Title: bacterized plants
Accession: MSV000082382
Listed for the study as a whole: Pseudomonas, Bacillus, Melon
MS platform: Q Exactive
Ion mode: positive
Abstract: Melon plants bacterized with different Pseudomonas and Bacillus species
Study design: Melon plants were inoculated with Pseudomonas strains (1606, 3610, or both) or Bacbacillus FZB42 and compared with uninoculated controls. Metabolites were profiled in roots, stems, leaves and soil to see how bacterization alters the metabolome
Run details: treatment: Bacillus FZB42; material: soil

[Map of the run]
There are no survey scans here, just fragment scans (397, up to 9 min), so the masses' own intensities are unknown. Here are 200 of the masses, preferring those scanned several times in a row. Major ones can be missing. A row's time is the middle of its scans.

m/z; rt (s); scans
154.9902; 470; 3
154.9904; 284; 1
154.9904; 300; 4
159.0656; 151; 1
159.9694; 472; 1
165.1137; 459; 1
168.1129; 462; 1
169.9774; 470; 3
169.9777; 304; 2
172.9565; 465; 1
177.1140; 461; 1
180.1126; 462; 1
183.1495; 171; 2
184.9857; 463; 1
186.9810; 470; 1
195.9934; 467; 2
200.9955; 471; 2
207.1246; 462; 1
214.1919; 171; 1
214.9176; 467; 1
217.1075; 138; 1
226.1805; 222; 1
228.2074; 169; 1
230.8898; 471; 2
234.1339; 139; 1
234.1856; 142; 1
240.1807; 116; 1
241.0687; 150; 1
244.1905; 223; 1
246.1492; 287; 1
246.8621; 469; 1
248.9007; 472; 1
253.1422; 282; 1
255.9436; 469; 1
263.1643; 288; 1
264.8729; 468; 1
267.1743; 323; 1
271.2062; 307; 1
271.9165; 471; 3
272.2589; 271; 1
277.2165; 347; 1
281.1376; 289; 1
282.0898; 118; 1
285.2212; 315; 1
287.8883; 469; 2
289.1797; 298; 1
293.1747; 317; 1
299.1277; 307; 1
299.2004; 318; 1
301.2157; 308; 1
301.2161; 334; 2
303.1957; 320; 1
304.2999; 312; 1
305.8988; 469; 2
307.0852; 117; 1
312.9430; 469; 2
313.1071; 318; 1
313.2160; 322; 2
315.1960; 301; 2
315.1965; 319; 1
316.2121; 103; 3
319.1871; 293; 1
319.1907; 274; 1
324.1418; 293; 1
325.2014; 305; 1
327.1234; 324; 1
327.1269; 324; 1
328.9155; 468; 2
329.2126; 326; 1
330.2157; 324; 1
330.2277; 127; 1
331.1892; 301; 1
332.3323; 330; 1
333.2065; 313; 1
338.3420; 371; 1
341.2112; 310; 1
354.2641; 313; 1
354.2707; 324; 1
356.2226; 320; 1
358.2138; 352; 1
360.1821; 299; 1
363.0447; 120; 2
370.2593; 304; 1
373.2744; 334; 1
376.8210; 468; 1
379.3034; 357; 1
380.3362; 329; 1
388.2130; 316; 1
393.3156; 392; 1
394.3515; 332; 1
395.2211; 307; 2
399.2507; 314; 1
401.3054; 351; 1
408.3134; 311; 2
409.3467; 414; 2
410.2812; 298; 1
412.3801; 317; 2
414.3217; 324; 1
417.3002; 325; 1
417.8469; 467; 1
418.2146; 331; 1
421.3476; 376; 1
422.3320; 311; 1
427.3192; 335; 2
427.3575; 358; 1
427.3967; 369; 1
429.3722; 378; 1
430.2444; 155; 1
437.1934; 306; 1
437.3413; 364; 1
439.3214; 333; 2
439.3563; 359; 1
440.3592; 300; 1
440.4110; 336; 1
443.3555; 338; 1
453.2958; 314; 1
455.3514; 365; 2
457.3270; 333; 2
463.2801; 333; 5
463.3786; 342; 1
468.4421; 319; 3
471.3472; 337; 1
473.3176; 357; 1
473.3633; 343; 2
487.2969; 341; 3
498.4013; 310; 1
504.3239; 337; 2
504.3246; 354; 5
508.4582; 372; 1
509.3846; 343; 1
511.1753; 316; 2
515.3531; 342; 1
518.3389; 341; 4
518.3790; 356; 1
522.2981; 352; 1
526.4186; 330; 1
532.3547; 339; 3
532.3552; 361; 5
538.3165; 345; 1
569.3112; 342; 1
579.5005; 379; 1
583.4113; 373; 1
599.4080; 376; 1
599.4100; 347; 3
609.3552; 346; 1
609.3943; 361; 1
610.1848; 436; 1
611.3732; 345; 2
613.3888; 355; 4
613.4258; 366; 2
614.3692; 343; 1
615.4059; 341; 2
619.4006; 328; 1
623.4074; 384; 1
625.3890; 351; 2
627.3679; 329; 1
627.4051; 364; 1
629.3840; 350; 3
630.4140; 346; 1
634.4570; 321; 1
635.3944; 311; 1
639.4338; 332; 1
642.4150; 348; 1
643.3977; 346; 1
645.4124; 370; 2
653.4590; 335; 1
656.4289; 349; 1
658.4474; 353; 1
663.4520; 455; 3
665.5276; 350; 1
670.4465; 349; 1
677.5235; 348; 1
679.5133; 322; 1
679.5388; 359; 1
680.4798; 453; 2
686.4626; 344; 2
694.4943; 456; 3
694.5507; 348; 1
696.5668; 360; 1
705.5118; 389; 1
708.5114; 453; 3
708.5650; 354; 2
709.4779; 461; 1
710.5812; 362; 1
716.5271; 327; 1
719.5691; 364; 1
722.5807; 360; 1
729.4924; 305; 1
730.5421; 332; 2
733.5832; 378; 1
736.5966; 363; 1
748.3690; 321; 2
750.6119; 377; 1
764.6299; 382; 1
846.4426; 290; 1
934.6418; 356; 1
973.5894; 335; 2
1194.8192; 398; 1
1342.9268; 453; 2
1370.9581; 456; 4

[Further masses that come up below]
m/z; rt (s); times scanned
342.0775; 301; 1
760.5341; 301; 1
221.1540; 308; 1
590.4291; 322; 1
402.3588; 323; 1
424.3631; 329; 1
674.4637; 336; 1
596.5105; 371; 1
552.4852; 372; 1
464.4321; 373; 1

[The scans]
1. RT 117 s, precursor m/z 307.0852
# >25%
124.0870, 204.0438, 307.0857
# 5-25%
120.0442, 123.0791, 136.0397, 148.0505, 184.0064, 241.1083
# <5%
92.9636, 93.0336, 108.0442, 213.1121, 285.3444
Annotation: [M+H]+ of C13H14N4O3S, probably Cc1cc(C)nc(NS(=O)(=O)c2ccc(NC=O)cc2)n1. Confidence 0.73. Class: Benzene and substituted derivatives.
Structure candidates for C13H14N4O3S [M+H]+, most likely first: 0.73 Cc1cc(C)nc(NS(=O)(=O)c2ccc(NC=O)cc2)n1 | 0.27 none of these
Annotated peaks: 93.0336 = C6H5O+ | 120.0442 = C7H6NO+ (*c1ccc(NC=O)cc1) | 124.0870 = C6H10N3+ (*Nc1nc(C)cc(C)n1) | 136.0397 = C7H6NO2+ | 148.0505 = C7H6N3O+ | 184.0064 = C7H6NO3S+ (*S(=O)(=O)c1ccc(NC=O)cc1) | 204.0438 = C6H10N3O3S+ | 241.1083 = C13H13N4O+ (loss of H2O2S) | 307.0857 = C13H15N4O3S+ (precursor)

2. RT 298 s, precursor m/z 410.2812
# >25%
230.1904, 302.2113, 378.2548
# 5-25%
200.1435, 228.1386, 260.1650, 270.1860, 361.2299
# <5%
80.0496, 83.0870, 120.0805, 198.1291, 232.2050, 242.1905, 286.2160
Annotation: [M+H]+ of C25H35N3O2. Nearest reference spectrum Marineosin a, O1C(C)CC2CCCCCCCc3ccc([nH]3)C2C12N=C(c1ccc[nH]1)CC2OC; the fit is partial, so an isomer is as likely. Class: Oxanes.
Annotated peaks: 80.0496 = C5H6N+ | 120.0805 = C8H10N+ | 200.1435 = C14H18N+ | 228.1386 = C15H18NO+ | 230.1904 = C16H24N+ | 232.2050 = C16H26N+ | 242.1905 = C17H24N+ | 260.1650 = C16H22NO2+ | 270.1860 = C18H24NO+ | 286.2160 = C19H28NO+ | 302.2113 = C19H28NO2+ | 361.2299 = C24H29N2O+ | 378.2548 = C24H32N3O+ (loss of CH4O)

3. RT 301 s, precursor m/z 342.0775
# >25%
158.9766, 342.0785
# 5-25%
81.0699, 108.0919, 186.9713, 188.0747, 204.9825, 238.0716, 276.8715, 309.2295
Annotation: Propiconazole, CCCC1COC(Cn2cncn2)(c2ccc(Cl)cc2Cl)O1; C15H17Cl2N3O2, [M+H]+. No standard was run. Confidence 0.92. Class: Benzene and substituted derivatives.
Structure candidates for C15H17Cl2N3O2 [M+H]+, most likely first: 0.92 Propiconazole, CCCC1COC(Cn2cncn2)(c2ccc(Cl)cc2Cl)O1 | 0.08 none of these
Annotated peaks: 81.0699 = C6H9+ | 158.9766 = C7H5Cl2+ | 186.9713 = C8H5Cl2O+ | 204.9825 = C8H7Cl2O2+ | 238.0716 = C11H13ClN3O+ | 342.0785 = C15H18Cl2N3O2+ (precursor)

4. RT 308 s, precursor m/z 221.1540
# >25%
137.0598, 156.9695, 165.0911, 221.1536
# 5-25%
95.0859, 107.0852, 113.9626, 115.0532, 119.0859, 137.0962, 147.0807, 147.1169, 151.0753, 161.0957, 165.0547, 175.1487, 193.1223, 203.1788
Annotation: Tentatively 2,6-Di-tert-butyl-1,4-benzoquinone, CC(C)(C)C1=CC(=O)C=C(C(C)(C)C)C1=O (C14H20O2, [M+H]+). Confidence 0.61.
Structure candidates for C14H20O2 [M+H]+, most likely first: 0.61 2,6-Di-tert-butyl-1,4-benzoquinone, CC(C)(C)C1=CC(=O)C=C(C(C)(C)C)C1=O | 0.07 CC(C)(C)C1=CC(=O)C(C(C)(C)C)=CC1=O | 0.06 2,2,5,7,8-Pentamethyl-6-chromanol, Cc1c(C)c2c(c(C)c1O)CCC(C)(C)O2 | 0.04 2,6-di(butan-2-yl)cyclohexa-2,5-diene-1,4-dione, CCC(C)C1=CC(=O)C=C(C(C)CC)C1=O | 0.22 none of these
Annotated peaks: 95.0859 = C7H11+ | 107.0852 = C8H11+ | 115.0532 = C9H7+ | 119.0859 = C9H11+ | 137.0598 = C8H9O2+ (loss of C6H12) | 137.0962 = C9H13O+ (loss of C5H8O) | 147.0807 = C10H11O+ (loss of C4H10O) | 147.1169 = C11H15+ (loss of C3H6O2) | 151.0753 = C9H11O2+ (loss of C5H10) | 161.0957 = C11H13O+ (loss of C3H8O) | 165.0911 = C10H13O2+ (loss of C4H8) | 175.1487 = C13H19+ (loss of CH2O2) | 193.1223 = C12H17O2+ (loss of C2H4) | 221.1536 = C14H21O2+ (precursor)

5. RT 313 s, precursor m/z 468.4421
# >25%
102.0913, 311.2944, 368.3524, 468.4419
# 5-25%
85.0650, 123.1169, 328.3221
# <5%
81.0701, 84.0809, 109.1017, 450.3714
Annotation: Likely CCCCCCCCCCCCCCCCCC(=O)OCCN1C(C)(C)CC(O)CC1(C)C or a close isomer (C29H57NO3, [M+H]+). Confidence 0.71.
Annotated peaks: 85.0650 = C5H9O+ | 102.0913 = C5H12NO+ | 123.1169 = C9H15+ | 311.2944 = C20H39O2+ | 328.3221 = C20H42NO2+ | 368.3524 = C23H46NO2+ | 468.4419 = C29H58NO3+ (precursor)

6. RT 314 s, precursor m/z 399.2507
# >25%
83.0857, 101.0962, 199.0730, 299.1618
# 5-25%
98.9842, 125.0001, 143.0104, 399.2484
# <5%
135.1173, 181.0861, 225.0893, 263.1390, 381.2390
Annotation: Level 3: C18H39O7P | [M+H]+ | Tri(butoxyethyl)phosphate or isomer | O(CCOCCCC)P(=O)(OCCOCCCC)OCCOCCCC. (Organic acids and derivatives > Organic phosphoric acids and derivatives).
Annotated peaks: 83.0857 = C6H11+ | 98.9842 = H4O4P+ | 101.0962 = C6H13O+ | 125.0001 = C2H6O4P+ | 143.0104 = C2H8O5P+ | 199.0730 = C6H16O5P+ | 225.0893 = C8H18O5P+ | 299.1618 = C12H28O6P+ | 399.2484 = C18H40O7P+ (precursor)

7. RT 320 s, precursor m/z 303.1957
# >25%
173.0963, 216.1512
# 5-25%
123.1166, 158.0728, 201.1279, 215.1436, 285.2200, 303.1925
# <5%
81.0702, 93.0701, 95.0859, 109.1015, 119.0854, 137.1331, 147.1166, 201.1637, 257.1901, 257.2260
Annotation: Tentatively CCCC(C1=Cc2ccc(OC)cc2CC1)C(C)(C)C(=O)O or a related isomer (C19H26O3, [M+H]+). Confidence 0.50.
Structure candidates for C19H26O3 [M+H]+, most likely first: 0.40 CCCC(C1=Cc2ccc(OC)cc2CC1)C(C)(C)C(=O)O | 0.60 none of these
Annotated peaks: 123.1166 = C9H15+ | 173.0963 = C12H13O+ | 201.1279 = C14H17O+ | 215.1436 = C15H19O+ (loss of C4H8O2) | 303.1925 = C19H27O3+ (precursor)

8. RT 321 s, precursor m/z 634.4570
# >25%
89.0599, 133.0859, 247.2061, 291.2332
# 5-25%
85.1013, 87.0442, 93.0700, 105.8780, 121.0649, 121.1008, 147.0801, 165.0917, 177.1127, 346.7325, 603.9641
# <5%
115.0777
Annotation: C33H60O10, [M+NH4]+: Nonoxynol-9 or an isomer (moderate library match). C(CC)CCCCCCc1ccc(OCCOCCOCCOCCOCCOCCOCCOCCOCCO)cc1. Class: Benzenoids > Phenol ethers.
Annotated peaks: 85.1013 = C6H13+ | 87.0442 = C4H7O2+ | 89.0599 = C4H9O2+ | 93.0700 = C7H9+ | 121.0649 = C8H9O+ | 133.0859 = C6H13O3+ | 147.0801 = C10H11O+ | 165.0917 = C10H13O2+ | 177.1127 = C8H17O4+ | 247.2061 = C17H27O+ | 291.2332 = C19H31O2+

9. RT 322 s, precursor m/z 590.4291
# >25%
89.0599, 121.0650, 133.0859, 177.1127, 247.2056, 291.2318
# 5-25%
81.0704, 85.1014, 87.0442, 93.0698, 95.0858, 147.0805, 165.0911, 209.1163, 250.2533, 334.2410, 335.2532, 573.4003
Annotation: Tentatively CCCCCCCCCc1ccc(OCCOCCOCCOCCOCCOCCOCCOCCO)cc1 or a related isomer (C31H56O9, [M+NH4]+). Confidence 0.52. Class: Phenol ethers.
Structure candidates for C31H56O9 [M+NH4]+, most likely first: 0.30 CCCCCCCCCc1ccc(OCCOCCOCCOCCOCCOCCOCCOCCO)cc1 | 0.20 CCCCCCC(C)(C)c1ccc(OCCOCCOCCOCCOCCOCCOCCOCCO)cc1 | 0.50 none of these
Annotated peaks: 81.0704 = C6H9+ | 85.1014 = C6H13+ | 87.0442 = C4H7O2+ | 93.0698 = C7H9+ | 95.0858 = C7H11+ | 121.0650 = C8H9O+ | 147.0805 = C10H11O+ | 165.0911 = C10H13O2+ | 209.1163 = C12H17O3+ | 247.2056 = C17H27O+ | 250.2533 = C17H32N+ | 291.2318 = C19H31O2+ | 573.4003 = C31H57O9+ (loss of NH3)

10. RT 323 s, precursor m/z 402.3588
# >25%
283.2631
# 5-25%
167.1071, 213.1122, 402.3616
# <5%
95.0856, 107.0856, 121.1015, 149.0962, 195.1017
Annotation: Tentatively 2-hexadecanoyloxyethyl-bis(2-hydroxyethyl)-methylazanium, CCCCCCCCCCCCCCCC(=O)OCC[N+](C)(CCO)CCO or a related isomer (C23H48NO4, [M]+). A better scan would help confirm this. Confidence 0.64.
Annotated peaks: 107.0856 = C8H11+ | 149.0962 = C10H13O+ | 167.1071 = C10H15O2+ | 283.2631 = C18H35O2+ | 402.3616 = C23H48NO4+ (precursor)

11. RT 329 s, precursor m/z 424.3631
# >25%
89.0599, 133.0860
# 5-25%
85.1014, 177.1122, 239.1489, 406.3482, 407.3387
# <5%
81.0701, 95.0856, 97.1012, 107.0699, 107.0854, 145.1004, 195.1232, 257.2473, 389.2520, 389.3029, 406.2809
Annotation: Likely Laureth-5, CCCCCCCCCCCCOCCOCCOCCOCCOCCO or a close isomer (C22H46O6, [M+NH4]+). Confidence 0.80. Class: Organooxygen compounds.
Annotated peaks: 81.0701 = C6H9+ | 85.1014 = C6H13+ | 95.0856 = C7H11+ | 239.1489 = C10H23O6+ | 407.3387 = C22H47O6+ (loss of NH3)

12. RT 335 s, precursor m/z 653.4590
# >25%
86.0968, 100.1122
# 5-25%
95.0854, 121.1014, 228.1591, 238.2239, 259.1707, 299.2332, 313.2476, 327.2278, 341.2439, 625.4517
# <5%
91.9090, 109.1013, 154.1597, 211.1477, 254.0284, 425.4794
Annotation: Tentatively Sporidesmolide II, CCC(C)C1N=C(O)C(C(C)C)OC(=O)C(CC(C)C)N(C)C(=O)C(C(C)C)N=C(O)C(C(C)C)OC(=O)C(CC(C)C)N=C1O or a related isomer (C34H60N4O8, [M+H]+). Confidence 0.58. Class: Peptidomimetics.
Annotated peaks: 86.0968 = C5H12N+ | 95.0854 = C7H11+ | 100.1122 = C6H14N+ | 109.1013 = C8H13+ | 121.1014 = C9H13+ | 154.1597 = C10H20N+ | 211.1477 = C16H19+ | 228.1591 = C12H22NO3+ | 254.0284 = C10H8NO7+ | 259.1707 = C17H23O2+ | 299.2332 = C16H31N2O3+ | 313.2476 = C17H33N2O3+ | 625.4517 = C33H61N4O7+ (loss of CO)

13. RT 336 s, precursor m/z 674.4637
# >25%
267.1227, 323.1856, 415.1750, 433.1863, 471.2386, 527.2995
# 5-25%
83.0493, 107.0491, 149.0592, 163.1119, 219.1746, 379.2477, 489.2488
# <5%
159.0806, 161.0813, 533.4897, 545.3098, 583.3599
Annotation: [M+NH4]+ of C39H60O8, probably CC(C)(C)c1cc(CCC(=O)OCC(CO)(CO)COC(=O)CCc2cc(C(C)(C)C)c(O)c(C(C)(C)C)c2)cc(C(C)(C)C)c1O. Confidence 0.77. Class: Benzene and substituted derivatives.
Structure candidates for C39H60O8 [M+NH4]+, most likely first: 0.77 CC(C)(C)c1cc(CCC(=O)OCC(CO)(CO)COC(=O)CCc2cc(C(C)(C)C)c(O)c(C(C)(C)C)c2)cc(C(C)(C)C)c1O | 0.23 none of these
Annotated peaks: 83.0493 = C5H7O+ | 107.0491 = C7H7O+ hydroxybenzyl | 149.0592 = C9H9O2+ | 161.0813 = C7H13O4+ | 163.1119 = C11H15O+ | 219.1746 = C15H23O+ (*Cc1cc(C(C)(C)C)c(O)c(C(C)(C)C)c1) | 267.1227 = C14H19O5+ | 323.1856 = C18H27O5+ | 379.2477 = C22H35O5+ | 433.1863 = C23H29O8+ | 489.2488 = C27H37O8+ | 545.3098 = C31H45O8+

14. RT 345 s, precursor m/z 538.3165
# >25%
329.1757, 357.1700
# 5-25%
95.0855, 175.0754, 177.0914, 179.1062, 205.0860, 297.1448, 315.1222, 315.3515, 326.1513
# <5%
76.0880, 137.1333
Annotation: Tentatively COc1cc(C(C)C)c(Oc2c(C)c(OC)cc(C(C)C)c2OC2=C(C)C(=O)C=C(C(C)C)C2=O)cc1C or a related isomer (C32H40O6, [M+NH4]+). Confidence 0.51.
Structure candidates for C32H40O6 [M+NH4]+, most likely first: 0.40 COc1cc(C(C)C)c(Oc2c(C)c(OC)cc(C(C)C)c2OC2=C(C)C(=O)C=C(C(C)C)C2=O)cc1C | 0.60 none of these
Annotated peaks: 95.0855 = C7H11+ | 137.1333 = C10H17+ | 175.0754 = C11H11O2+ | 177.0914 = C11H13O2+ | 179.1062 = C11H15O2+ | 205.0860 = C12H13O3+ | 315.1222 = C18H19O5+ | 329.1757 = C20H25O4+ | 357.1700 = C21H25O5+

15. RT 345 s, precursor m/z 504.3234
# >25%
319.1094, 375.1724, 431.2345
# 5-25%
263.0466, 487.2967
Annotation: Tentatively CC(C)(C)c1cc2c(c(C(C)(C)C)c1)OP(=O)(O)Oc1c(cc(C(C)(C)C)cc1C(C)(C)C)C2 (C29H43O4P, [M+NH4]+). Confidence 0.63.
Structure candidates for C29H43O4P [M+NH4]+, most likely first: 0.63 CC(C)(C)c1cc2c(c(C(C)(C)C)c1)OP(=O)(O)Oc1c(cc(C(C)(C)C)cc1C(C)(C)C)C2 | 0.37 none of these
Annotated peaks: 319.1094 = C17H20O4P+ | 375.1724 = C21H28O4P+ | 431.2345 = C25H36O4P+ (loss of C4H11N) | 487.2967 = C29H44O4P+ (loss of NH3)

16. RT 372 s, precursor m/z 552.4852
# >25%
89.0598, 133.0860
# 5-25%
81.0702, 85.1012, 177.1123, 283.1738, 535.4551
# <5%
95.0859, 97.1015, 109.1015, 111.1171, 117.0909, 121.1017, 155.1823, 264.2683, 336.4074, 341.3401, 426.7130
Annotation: Tentatively CCCCCCCCCCCCCCCCCCOCCOCCOCCOCCOCCOCCO or a related isomer (C30H62O7, [M+NH4]+). Confidence 0.57. Class: Organooxygen compounds.
Annotated peaks: 81.0702 = C6H9+ | 85.1012 = C6H13+ | 97.1015 = C7H13+ | 283.1738 = C12H27O7+ | 535.4551 = C30H63O7+ (loss of NH3)

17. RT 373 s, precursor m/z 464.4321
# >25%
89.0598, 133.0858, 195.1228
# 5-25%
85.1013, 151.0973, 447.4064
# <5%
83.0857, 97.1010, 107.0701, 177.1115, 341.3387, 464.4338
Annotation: Tentatively 2-[2-[2-(2-octadecoxyethoxy)ethoxy]ethoxy]ethanol, CCCCCCCCCCCCCCCCCCOCCOCCOCCOCCO or a related isomer (C26H54O5, [M+NH4]+). Confidence 0.69. Class: Organooxygen compounds.
Annotated peaks: 85.1013 = C6H13+ | 151.0973 = C6H15O4+ | 195.1228 = C8H19O5+ | 447.4064 = C26H55O5+ (loss of NH3) | 464.4338 = C26H58NO5+ (precursor)

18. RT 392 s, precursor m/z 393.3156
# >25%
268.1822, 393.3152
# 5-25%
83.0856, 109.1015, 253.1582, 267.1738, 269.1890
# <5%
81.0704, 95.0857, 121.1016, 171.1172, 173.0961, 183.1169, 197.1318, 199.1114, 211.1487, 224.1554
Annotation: Tentatively Ergosta-4,6,8(14),22-tetraen-3-one, CC(C)C(C)C=CC(C)C1CCC2=C3C=CC4=CC(=O)CCC4(C)C3CCC21C (C28H40O, [M+H]+). Confidence 0.65.
Structure candidates for C28H40O [M+H]+, most likely first: 0.65 Ergosta-4,6,8(14),22-tetraen-3-one, CC(C)C(C)C=CC(C)C1CCC2=C3C=CC4=CC(=O)CCC4(C)C3CCC21C | 0.35 none of these
Annotated peaks: 83.0856 = C6H11+ | 95.0857 = C7H11+ | 109.1015 = C8H13+ | 199.1114 = C14H15O+ | 211.1487 = C16H19+ | 253.1582 = C18H21O+ | 267.1738 = C19H23O+ | 269.1890 = C19H25O+ | 393.3152 = C28H41O+ (precursor)

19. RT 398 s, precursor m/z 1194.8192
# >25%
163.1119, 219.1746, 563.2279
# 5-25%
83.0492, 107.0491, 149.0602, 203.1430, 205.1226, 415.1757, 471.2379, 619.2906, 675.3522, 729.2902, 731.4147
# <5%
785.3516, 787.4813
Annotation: [M+NH4]+ of C73H108O12, probably Antioxidant 1010, CC(C)(C)c1cc(CCC(=O)OCC(COC(=O)CCc2cc(C(C)(C)C)c(O)c(C(C)(C)C)c2)(COC(=O)CCc2cc(C(C)(C)C)c(O)c(C(C)(C)C)c2)COC(=O)CCc2cc(C(C)(C)C)c(O)c(C(C)(C)C)c2)cc(C(C)(C)C)c1O. Confidence 0.85.
Structure candidates for C73H108O12 [M+NH4]+, most likely first: 0.85 Antioxidant 1010, CC(C)(C)c1cc(CCC(=O)OCC(COC(=O)CCc2cc(C(C)(C)C)c(O)c(C(C)(C)C)c2)(COC(=O)CCc2cc(C(C)(C)C)c(O)c(C(C)(C)C)c2)COC(=O)CCc2cc(C(C)(C)C)c(O)c(C(C)(C)C)c2)cc(C(C)(C)C)c1O | 0.15 none of these
Annotated peaks: 83.0492 = C5H7O+ | 107.0491 = C7H7O+ hydroxybenzyl | 149.0602 = C9H9O2+ | 163.1119 = C11H15O+ | 203.1430 = C14H19O+ | 205.1226 = C13H17O2+ | 219.1746 = C15H23O+ (*Cc1cc(C(C)(C)C)c(O)c(C(C)(C)C)c1) | 415.1757 = C23H27O7+ | 675.3522 = C40H51O9+ | 729.2902 = C41H45O12+ | 731.4147 = C44H59O9+

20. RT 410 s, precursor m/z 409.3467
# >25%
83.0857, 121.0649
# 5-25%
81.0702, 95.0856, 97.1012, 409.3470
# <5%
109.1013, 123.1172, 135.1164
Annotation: Tentatively CCC(C=CC(C)C1CCC2C3CCC4=CC(=O)C=CC4(C)C3CCC12C)C(C)C (C29H44O, [M+H]+). Confidence 0.54. Class: Steroids and steroid derivatives.
Structure candidates for C29H44O [M+H]+, most likely first: 0.54 CCC(C=CC(C)C1CCC2C3CCC4=CC(=O)C=CC4(C)C3CCC12C)C(C)C | 0.07 CCC(C=CC(C)C1CCC2C3CCC4=CC=CC(=O)C4(C)C3CCC12C)C(C)C | 0.04 CCC(C=CC(C)C1CCC2C3CC(=O)C4=CC=CCC4(C)C3CCC12C)C(C)C | 0.35 none of these
Annotated peaks: 81.0702 = C6H9+ | 83.0857 = C6H11+ | 95.0856 = C7H11+ | 97.1012 = C7H13+ | 109.1013 = C8H13+ | 121.0649 = C8H9O+ | 409.3470 = C29H45O+ (precursor)

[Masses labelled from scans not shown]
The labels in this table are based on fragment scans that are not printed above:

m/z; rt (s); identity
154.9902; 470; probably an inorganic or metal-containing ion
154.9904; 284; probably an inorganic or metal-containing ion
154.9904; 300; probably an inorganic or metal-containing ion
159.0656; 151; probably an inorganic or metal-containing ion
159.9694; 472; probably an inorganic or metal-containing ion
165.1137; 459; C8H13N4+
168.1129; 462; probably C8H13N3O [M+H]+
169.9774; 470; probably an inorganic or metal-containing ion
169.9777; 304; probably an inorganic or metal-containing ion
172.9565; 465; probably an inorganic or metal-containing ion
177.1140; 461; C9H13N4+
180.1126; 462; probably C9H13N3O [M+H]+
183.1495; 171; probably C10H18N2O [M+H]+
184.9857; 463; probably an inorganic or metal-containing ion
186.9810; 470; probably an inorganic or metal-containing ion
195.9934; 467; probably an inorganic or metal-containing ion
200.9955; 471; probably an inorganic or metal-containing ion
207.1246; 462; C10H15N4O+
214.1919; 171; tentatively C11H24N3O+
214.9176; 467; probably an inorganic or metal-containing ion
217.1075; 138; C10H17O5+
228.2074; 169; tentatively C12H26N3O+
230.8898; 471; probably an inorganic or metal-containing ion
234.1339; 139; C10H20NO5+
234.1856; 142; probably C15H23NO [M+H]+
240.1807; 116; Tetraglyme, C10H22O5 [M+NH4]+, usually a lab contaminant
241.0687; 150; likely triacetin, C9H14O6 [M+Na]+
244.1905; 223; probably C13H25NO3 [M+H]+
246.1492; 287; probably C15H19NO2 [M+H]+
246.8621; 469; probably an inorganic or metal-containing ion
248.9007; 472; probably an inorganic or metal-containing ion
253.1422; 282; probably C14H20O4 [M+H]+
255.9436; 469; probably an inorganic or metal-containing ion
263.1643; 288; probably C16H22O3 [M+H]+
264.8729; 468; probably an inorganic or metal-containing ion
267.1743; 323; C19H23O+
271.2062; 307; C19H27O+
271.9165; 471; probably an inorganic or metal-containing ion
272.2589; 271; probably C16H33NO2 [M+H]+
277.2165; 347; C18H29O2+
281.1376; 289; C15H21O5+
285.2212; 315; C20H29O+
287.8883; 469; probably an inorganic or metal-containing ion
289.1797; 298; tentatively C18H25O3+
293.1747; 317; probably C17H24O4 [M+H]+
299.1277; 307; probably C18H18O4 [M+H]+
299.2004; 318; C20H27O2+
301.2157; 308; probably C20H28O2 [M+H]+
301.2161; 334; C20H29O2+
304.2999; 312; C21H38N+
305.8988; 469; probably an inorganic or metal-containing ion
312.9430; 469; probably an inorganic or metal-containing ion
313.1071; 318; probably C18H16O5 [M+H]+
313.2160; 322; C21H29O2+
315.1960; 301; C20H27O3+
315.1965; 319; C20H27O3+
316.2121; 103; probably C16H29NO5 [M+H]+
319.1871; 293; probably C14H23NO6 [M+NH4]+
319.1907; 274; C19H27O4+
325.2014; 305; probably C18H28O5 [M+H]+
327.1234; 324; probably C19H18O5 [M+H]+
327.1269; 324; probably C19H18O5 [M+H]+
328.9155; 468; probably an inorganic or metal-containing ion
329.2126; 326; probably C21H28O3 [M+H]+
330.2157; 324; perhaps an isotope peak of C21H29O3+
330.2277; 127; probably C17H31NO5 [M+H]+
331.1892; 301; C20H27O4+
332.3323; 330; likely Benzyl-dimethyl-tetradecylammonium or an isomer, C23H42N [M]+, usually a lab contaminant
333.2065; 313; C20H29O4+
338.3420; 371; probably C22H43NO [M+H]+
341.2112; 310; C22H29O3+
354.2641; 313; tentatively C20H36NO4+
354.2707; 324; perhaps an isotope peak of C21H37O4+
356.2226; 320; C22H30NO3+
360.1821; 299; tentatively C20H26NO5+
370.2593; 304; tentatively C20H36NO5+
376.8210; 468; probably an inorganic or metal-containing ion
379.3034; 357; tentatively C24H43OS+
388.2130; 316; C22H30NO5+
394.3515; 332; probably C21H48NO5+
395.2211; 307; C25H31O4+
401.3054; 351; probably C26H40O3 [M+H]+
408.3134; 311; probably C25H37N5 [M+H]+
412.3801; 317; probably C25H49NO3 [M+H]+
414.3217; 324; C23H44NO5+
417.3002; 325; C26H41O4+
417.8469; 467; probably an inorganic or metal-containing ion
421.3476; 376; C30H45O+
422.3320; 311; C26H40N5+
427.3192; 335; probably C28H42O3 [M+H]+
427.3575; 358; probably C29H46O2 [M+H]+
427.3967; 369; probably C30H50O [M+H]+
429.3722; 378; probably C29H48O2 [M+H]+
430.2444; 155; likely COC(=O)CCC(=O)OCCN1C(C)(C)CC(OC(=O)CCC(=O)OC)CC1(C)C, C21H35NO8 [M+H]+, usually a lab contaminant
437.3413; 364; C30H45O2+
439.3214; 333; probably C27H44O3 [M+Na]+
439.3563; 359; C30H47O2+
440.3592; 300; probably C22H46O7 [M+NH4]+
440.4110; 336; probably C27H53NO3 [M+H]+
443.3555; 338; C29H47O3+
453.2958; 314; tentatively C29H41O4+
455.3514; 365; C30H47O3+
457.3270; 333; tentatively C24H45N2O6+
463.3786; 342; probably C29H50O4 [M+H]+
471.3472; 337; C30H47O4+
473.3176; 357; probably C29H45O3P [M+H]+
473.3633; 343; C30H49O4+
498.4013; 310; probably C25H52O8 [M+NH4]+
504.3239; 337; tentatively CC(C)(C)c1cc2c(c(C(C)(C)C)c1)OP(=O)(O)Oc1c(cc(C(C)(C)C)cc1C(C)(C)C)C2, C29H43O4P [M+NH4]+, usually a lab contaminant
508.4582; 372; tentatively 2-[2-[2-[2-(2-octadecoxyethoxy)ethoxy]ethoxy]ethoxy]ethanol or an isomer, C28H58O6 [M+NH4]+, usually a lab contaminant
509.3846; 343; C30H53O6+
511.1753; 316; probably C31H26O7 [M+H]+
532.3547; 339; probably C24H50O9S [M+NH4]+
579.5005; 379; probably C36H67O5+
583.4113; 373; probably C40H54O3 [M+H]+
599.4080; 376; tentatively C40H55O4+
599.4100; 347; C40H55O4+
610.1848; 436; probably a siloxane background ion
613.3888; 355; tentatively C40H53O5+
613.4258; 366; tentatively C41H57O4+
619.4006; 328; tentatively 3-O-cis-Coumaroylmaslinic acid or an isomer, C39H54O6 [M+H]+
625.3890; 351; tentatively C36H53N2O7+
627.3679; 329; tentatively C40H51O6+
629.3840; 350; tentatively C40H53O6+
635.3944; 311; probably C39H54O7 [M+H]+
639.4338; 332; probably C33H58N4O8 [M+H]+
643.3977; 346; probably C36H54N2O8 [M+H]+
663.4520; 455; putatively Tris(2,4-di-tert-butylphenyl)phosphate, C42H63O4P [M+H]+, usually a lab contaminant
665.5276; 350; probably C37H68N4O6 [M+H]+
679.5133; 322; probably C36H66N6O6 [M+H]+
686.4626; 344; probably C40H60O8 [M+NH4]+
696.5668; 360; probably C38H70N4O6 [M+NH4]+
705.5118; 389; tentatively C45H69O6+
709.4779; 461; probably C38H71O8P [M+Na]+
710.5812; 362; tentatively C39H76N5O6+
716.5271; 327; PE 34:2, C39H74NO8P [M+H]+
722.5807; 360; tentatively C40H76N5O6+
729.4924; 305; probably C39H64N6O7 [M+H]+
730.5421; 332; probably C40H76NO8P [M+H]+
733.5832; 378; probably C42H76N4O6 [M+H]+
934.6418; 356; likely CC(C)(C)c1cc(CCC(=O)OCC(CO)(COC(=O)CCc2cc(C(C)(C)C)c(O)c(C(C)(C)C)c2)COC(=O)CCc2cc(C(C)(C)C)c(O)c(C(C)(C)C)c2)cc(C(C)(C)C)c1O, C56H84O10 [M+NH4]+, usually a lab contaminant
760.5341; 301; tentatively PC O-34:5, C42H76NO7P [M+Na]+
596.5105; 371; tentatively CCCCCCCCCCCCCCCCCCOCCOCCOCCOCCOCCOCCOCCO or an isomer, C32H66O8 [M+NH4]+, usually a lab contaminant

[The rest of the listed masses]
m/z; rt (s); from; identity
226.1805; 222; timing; probably [M+H-H2O]+ of the molecule that gives 244.1905 (C13H25NO3)
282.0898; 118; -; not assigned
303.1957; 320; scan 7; tentatively CCCC(C1=Cc2ccc(OC)cc2CC1)C(C)(C)C(=O)O or an isomer, C19H26O3 [M+H]+
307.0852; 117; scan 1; likely Cc1cc(C)nc(NS(=O)(=O)c2ccc(NC=O)cc2)n1, C13H14N4O3S [M+H]+
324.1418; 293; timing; probably [M+Na]+ of the molecule that gives 319.1871 (C14H23NO6)
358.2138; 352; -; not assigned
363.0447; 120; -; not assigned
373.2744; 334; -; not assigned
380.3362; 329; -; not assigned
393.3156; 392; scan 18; tentatively Ergosta-4,6,8(14),22-tetraen-3-one, C28H40O [M+H]+
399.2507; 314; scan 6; tentatively Tri(butoxyethyl)phosphate or an isomer, C18H39O7P [M+H]+, usually a lab contaminant
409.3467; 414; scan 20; tentatively CCC(C=CC(C)C1CCC2C3CCC4=CC(=O)C=CC4(C)C3CCC12C)C(C)C, C29H44O [M+H]+
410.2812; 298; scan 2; tentatively Marineosin a or an isomer, C25H35N3O2 [M+H]+
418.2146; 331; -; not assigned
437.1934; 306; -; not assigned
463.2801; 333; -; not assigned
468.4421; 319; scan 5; likely CCCCCCCCCCCCCCCCCC(=O)OCCN1C(C)(C)CC(O)CC1(C)C or an isomer, C29H57NO3 [M+H]+, usually a lab contaminant
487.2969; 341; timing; probably [M+H]+ of the molecule that gives 504.3239 (C29H43O4P), usually a lab contaminant
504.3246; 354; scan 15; tentatively CC(C)(C)c1cc2c(c(C(C)(C)C)c1)OP(=O)(O)Oc1c(cc(C(C)(C)C)cc1C(C)(C)C)C2, C29H43O4P [M+NH4]+, usually a lab contaminant
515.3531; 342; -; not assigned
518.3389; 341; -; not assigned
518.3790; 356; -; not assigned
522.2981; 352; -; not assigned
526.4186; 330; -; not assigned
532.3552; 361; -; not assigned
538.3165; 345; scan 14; tentatively COc1cc(C(C)C)c(Oc2c(C)c(OC)cc(C(C)C)c2OC2=C(C)C(=O)C=C(C(C)C)C2=O)cc1C or an isomer, C32H40O6 [M+NH4]+
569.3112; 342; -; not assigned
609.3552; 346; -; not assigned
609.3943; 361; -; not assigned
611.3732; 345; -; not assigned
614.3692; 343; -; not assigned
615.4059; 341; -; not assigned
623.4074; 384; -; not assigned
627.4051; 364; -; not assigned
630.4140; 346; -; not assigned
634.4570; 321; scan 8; tentatively Nonoxynol-9 or an isomer, C33H60O10 [M+NH4]+, usually a lab contaminant
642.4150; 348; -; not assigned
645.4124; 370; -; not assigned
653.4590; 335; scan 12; tentatively Sporidesmolide II or an isomer, C34H60N4O8 [M+H]+
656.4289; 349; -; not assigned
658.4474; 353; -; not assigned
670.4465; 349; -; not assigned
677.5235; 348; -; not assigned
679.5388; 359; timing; probably [M+H]+ of the molecule that gives 696.5668 (C38H70N4O6)
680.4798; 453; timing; probably [M+NH4]+ of the molecule that gives 663.4520 (putatively Tris(2,4-di-tert-butylphenyl)phosphate), usually a lab contaminant
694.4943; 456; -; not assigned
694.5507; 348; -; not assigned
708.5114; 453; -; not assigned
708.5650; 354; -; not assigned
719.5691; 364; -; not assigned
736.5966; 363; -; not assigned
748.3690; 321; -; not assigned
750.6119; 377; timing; probably [M+NH4]+ of the molecule that gives 733.5832 (C42H76N4O6)
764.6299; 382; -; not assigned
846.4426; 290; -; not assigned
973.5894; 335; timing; probably [2M+H]+ of the molecule that gives 504.3239 (C29H43O4P), usually a lab contaminant
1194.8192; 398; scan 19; likely Antioxidant 1010, C73H108O12 [M+NH4]+, usually a lab contaminant
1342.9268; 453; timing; probably [2M+NH4]+ of the molecule that gives 663.4520 (putatively Tris(2,4-di-tert-butylphenyl)phosphate), usually a lab contaminant
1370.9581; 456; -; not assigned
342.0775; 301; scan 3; Propiconazole, C15H17Cl2N3O2 [M+H]+
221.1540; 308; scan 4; tentatively 2,6-Di-tert-butyl-1,4-benzoquinone, C14H20O2 [M+H]+, usually a lab contaminant
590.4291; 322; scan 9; tentatively CCCCCCCCCc1ccc(OCCOCCOCCOCCOCCOCCOCCOCCO)cc1 or an isomer, C31H56O9 [M+NH4]+, usually a lab contaminant
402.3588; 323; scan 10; tentatively 2-hexadecanoyloxyethyl-bis(2-hydroxyethyl)-methylazanium or an isomer, C23H48NO4 [M]+, usually a lab contaminant
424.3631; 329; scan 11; likely Laureth-5 or an isomer, C22H46O6 [M+NH4]+, usually a lab contaminant
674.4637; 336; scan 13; likely CC(C)(C)c1cc(CCC(=O)OCC(CO)(CO)COC(=O)CCc2cc(C(C)(C)C)c(O)c(C(C)(C)C)c2)cc(C(C)(C)C)c1O, C39H60O8 [M+NH4]+, usually a lab contaminant
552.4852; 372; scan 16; tentatively CCCCCCCCCCCCCCCCCCOCCOCCOCCOCCOCCOCCO or an isomer, C30H62O7 [M+NH4]+, usually a lab contaminant
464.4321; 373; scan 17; tentatively 2-[2-[2-(2-octadecoxyethoxy)ethoxy]ethoxy]ethanol or an isomer, C26H54O5 [M+NH4]+, usually a lab contaminant

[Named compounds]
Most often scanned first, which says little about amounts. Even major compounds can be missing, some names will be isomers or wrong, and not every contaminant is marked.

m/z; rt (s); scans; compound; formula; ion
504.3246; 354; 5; tentatively CC(C)(C)c1cc2c(c(C(C)(C)C)c1)OP(=O)(O)Oc1c(cc(C(C)(C)C)cc1C(C)(C)C)C2, usually a lab contaminant; C29H43O4P; [M+NH4]+
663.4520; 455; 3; putatively Tris(2,4-di-tert-butylphenyl)phosphate, usually a lab contaminant; C42H63O4P; [M+H]+
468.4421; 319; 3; likely CCCCCCCCCCCCCCCCCC(=O)OCCN1C(C)(C)CC(O)CC1(C)C or an isomer, usually a lab contaminant; C29H57NO3; [M+H]+
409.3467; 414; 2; tentatively CCC(C=CC(C)C1CCC2C3CCC4=CC(=O)C=CC4(C)C3CCC12C)C(C)C; C29H44O; [M+H]+
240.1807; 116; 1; Tetraglyme, usually a lab contaminant; C10H22O5; [M+NH4]+
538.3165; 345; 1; tentatively COc1cc(C(C)C)c(Oc2c(C)c(OC)cc(C(C)C)c2OC2=C(C)C(=O)C=C(C(C)C)C2=O)cc1C or an isomer; C32H40O6; [M+NH4]+
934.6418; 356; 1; likely CC(C)(C)c1cc(CCC(=O)OCC(CO)(COC(=O)CCc2cc(C(C)(C)C)c(O)c(C(C)(C)C)c2)COC(=O)CCc2cc(C(C)(C)C)c(O)c(C(C)(C)C)c2)cc(C(C)(C)C)c1O, usually a lab contaminant; C56H84O10; [M+NH4]+
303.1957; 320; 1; tentatively CCCC(C1=Cc2ccc(OC)cc2CC1)C(C)(C)C(=O)O or an isomer; C19H26O3; [M+H]+
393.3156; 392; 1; tentatively Ergosta-4,6,8(14),22-tetraen-3-one; C28H40O; [M+H]+
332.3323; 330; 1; likely Benzyl-dimethyl-tetradecylammonium or an isomer, usually a lab contaminant; C23H42N; [M]+
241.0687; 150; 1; likely triacetin; C9H14O6; [M+Na]+
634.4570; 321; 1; tentatively Nonoxynol-9 or an isomer, usually a lab contaminant; C33H60O10; [M+NH4]+
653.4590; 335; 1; tentatively Sporidesmolide II or an isomer; C34H60N4O8; [M+H]+
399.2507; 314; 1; tentatively Tri(butoxyethyl)phosphate or an isomer, usually a lab contaminant; C18H39O7P; [M+H]+
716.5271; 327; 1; PE 34:2; C39H74NO8P; [M+H]+
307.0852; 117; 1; likely Cc1cc(C)nc(NS(=O)(=O)c2ccc(NC=O)cc2)n1; C13H14N4O3S; [M+H]+
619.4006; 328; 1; tentatively 3-O-cis-Coumaroylmaslinic acid or an isomer; C39H54O6; [M+H]+
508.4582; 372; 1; tentatively 2-[2-[2-[2-(2-octadecoxyethoxy)ethoxy]ethoxy]ethoxy]ethanol or an isomer, usually a lab contaminant; C28H58O6; [M+NH4]+
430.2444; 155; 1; likely COC(=O)CCC(=O)OCCN1C(C)(C)CC(OC(=O)CCC(=O)OC)CC1(C)C, usually a lab contaminant; C21H35NO8; [M+H]+
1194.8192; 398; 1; likely Antioxidant 1010, usually a lab contaminant; C73H108O12; [M+NH4]+
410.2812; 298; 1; tentatively Marineosin a or an isomer; C25H35N3O2; [M+H]+
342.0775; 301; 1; Propiconazole; C15H17Cl2N3O2; [M+H]+
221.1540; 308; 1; tentatively 2,6-Di-tert-butyl-1,4-benzoquinone, usually a lab contaminant; C14H20O2; [M+H]+
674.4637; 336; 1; likely CC(C)(C)c1cc(CCC(=O)OCC(CO)(CO)COC(=O)CCc2cc(C(C)(C)C)c(O)c(C(C)(C)C)c2)cc(C(C)(C)C)c1O, usually a lab contaminant; C39H60O8; [M+NH4]+
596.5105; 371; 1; tentatively CCCCCCCCCCCCCCCCCCOCCOCCOCCOCCOCCOCCOCCO or an isomer, usually a lab contaminant; C32H66O8; [M+NH4]+
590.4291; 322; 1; tentatively CCCCCCCCCc1ccc(OCCOCCOCCOCCOCCOCCOCCOCCO)cc1 or an isomer, usually a lab contaminant; C31H56O9; [M+NH4]+
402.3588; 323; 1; tentatively 2-hexadecanoyloxyethyl-bis(2-hydroxyethyl)-methylazanium or an isomer, usually a lab contaminant; C23H48NO4; [M]+
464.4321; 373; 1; tentatively 2-[2-[2-(2-octadecoxyethoxy)ethoxy]ethoxy]ethanol or an isomer, usually a lab contaminant; C26H54O5; [M+NH4]+
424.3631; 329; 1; likely Laureth-5 or an isomer, usually a lab contaminant; C22H46O6; [M+NH4]+
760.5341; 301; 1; tentatively PC O-34:5; C42H76NO7P; [M+Na]+
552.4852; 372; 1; tentatively CCCCCCCCCCCCCCCCCCOCCOCCOCCOCCOCCOCCO or an isomer, usually a lab contaminant; C30H62O7; [M+NH4]+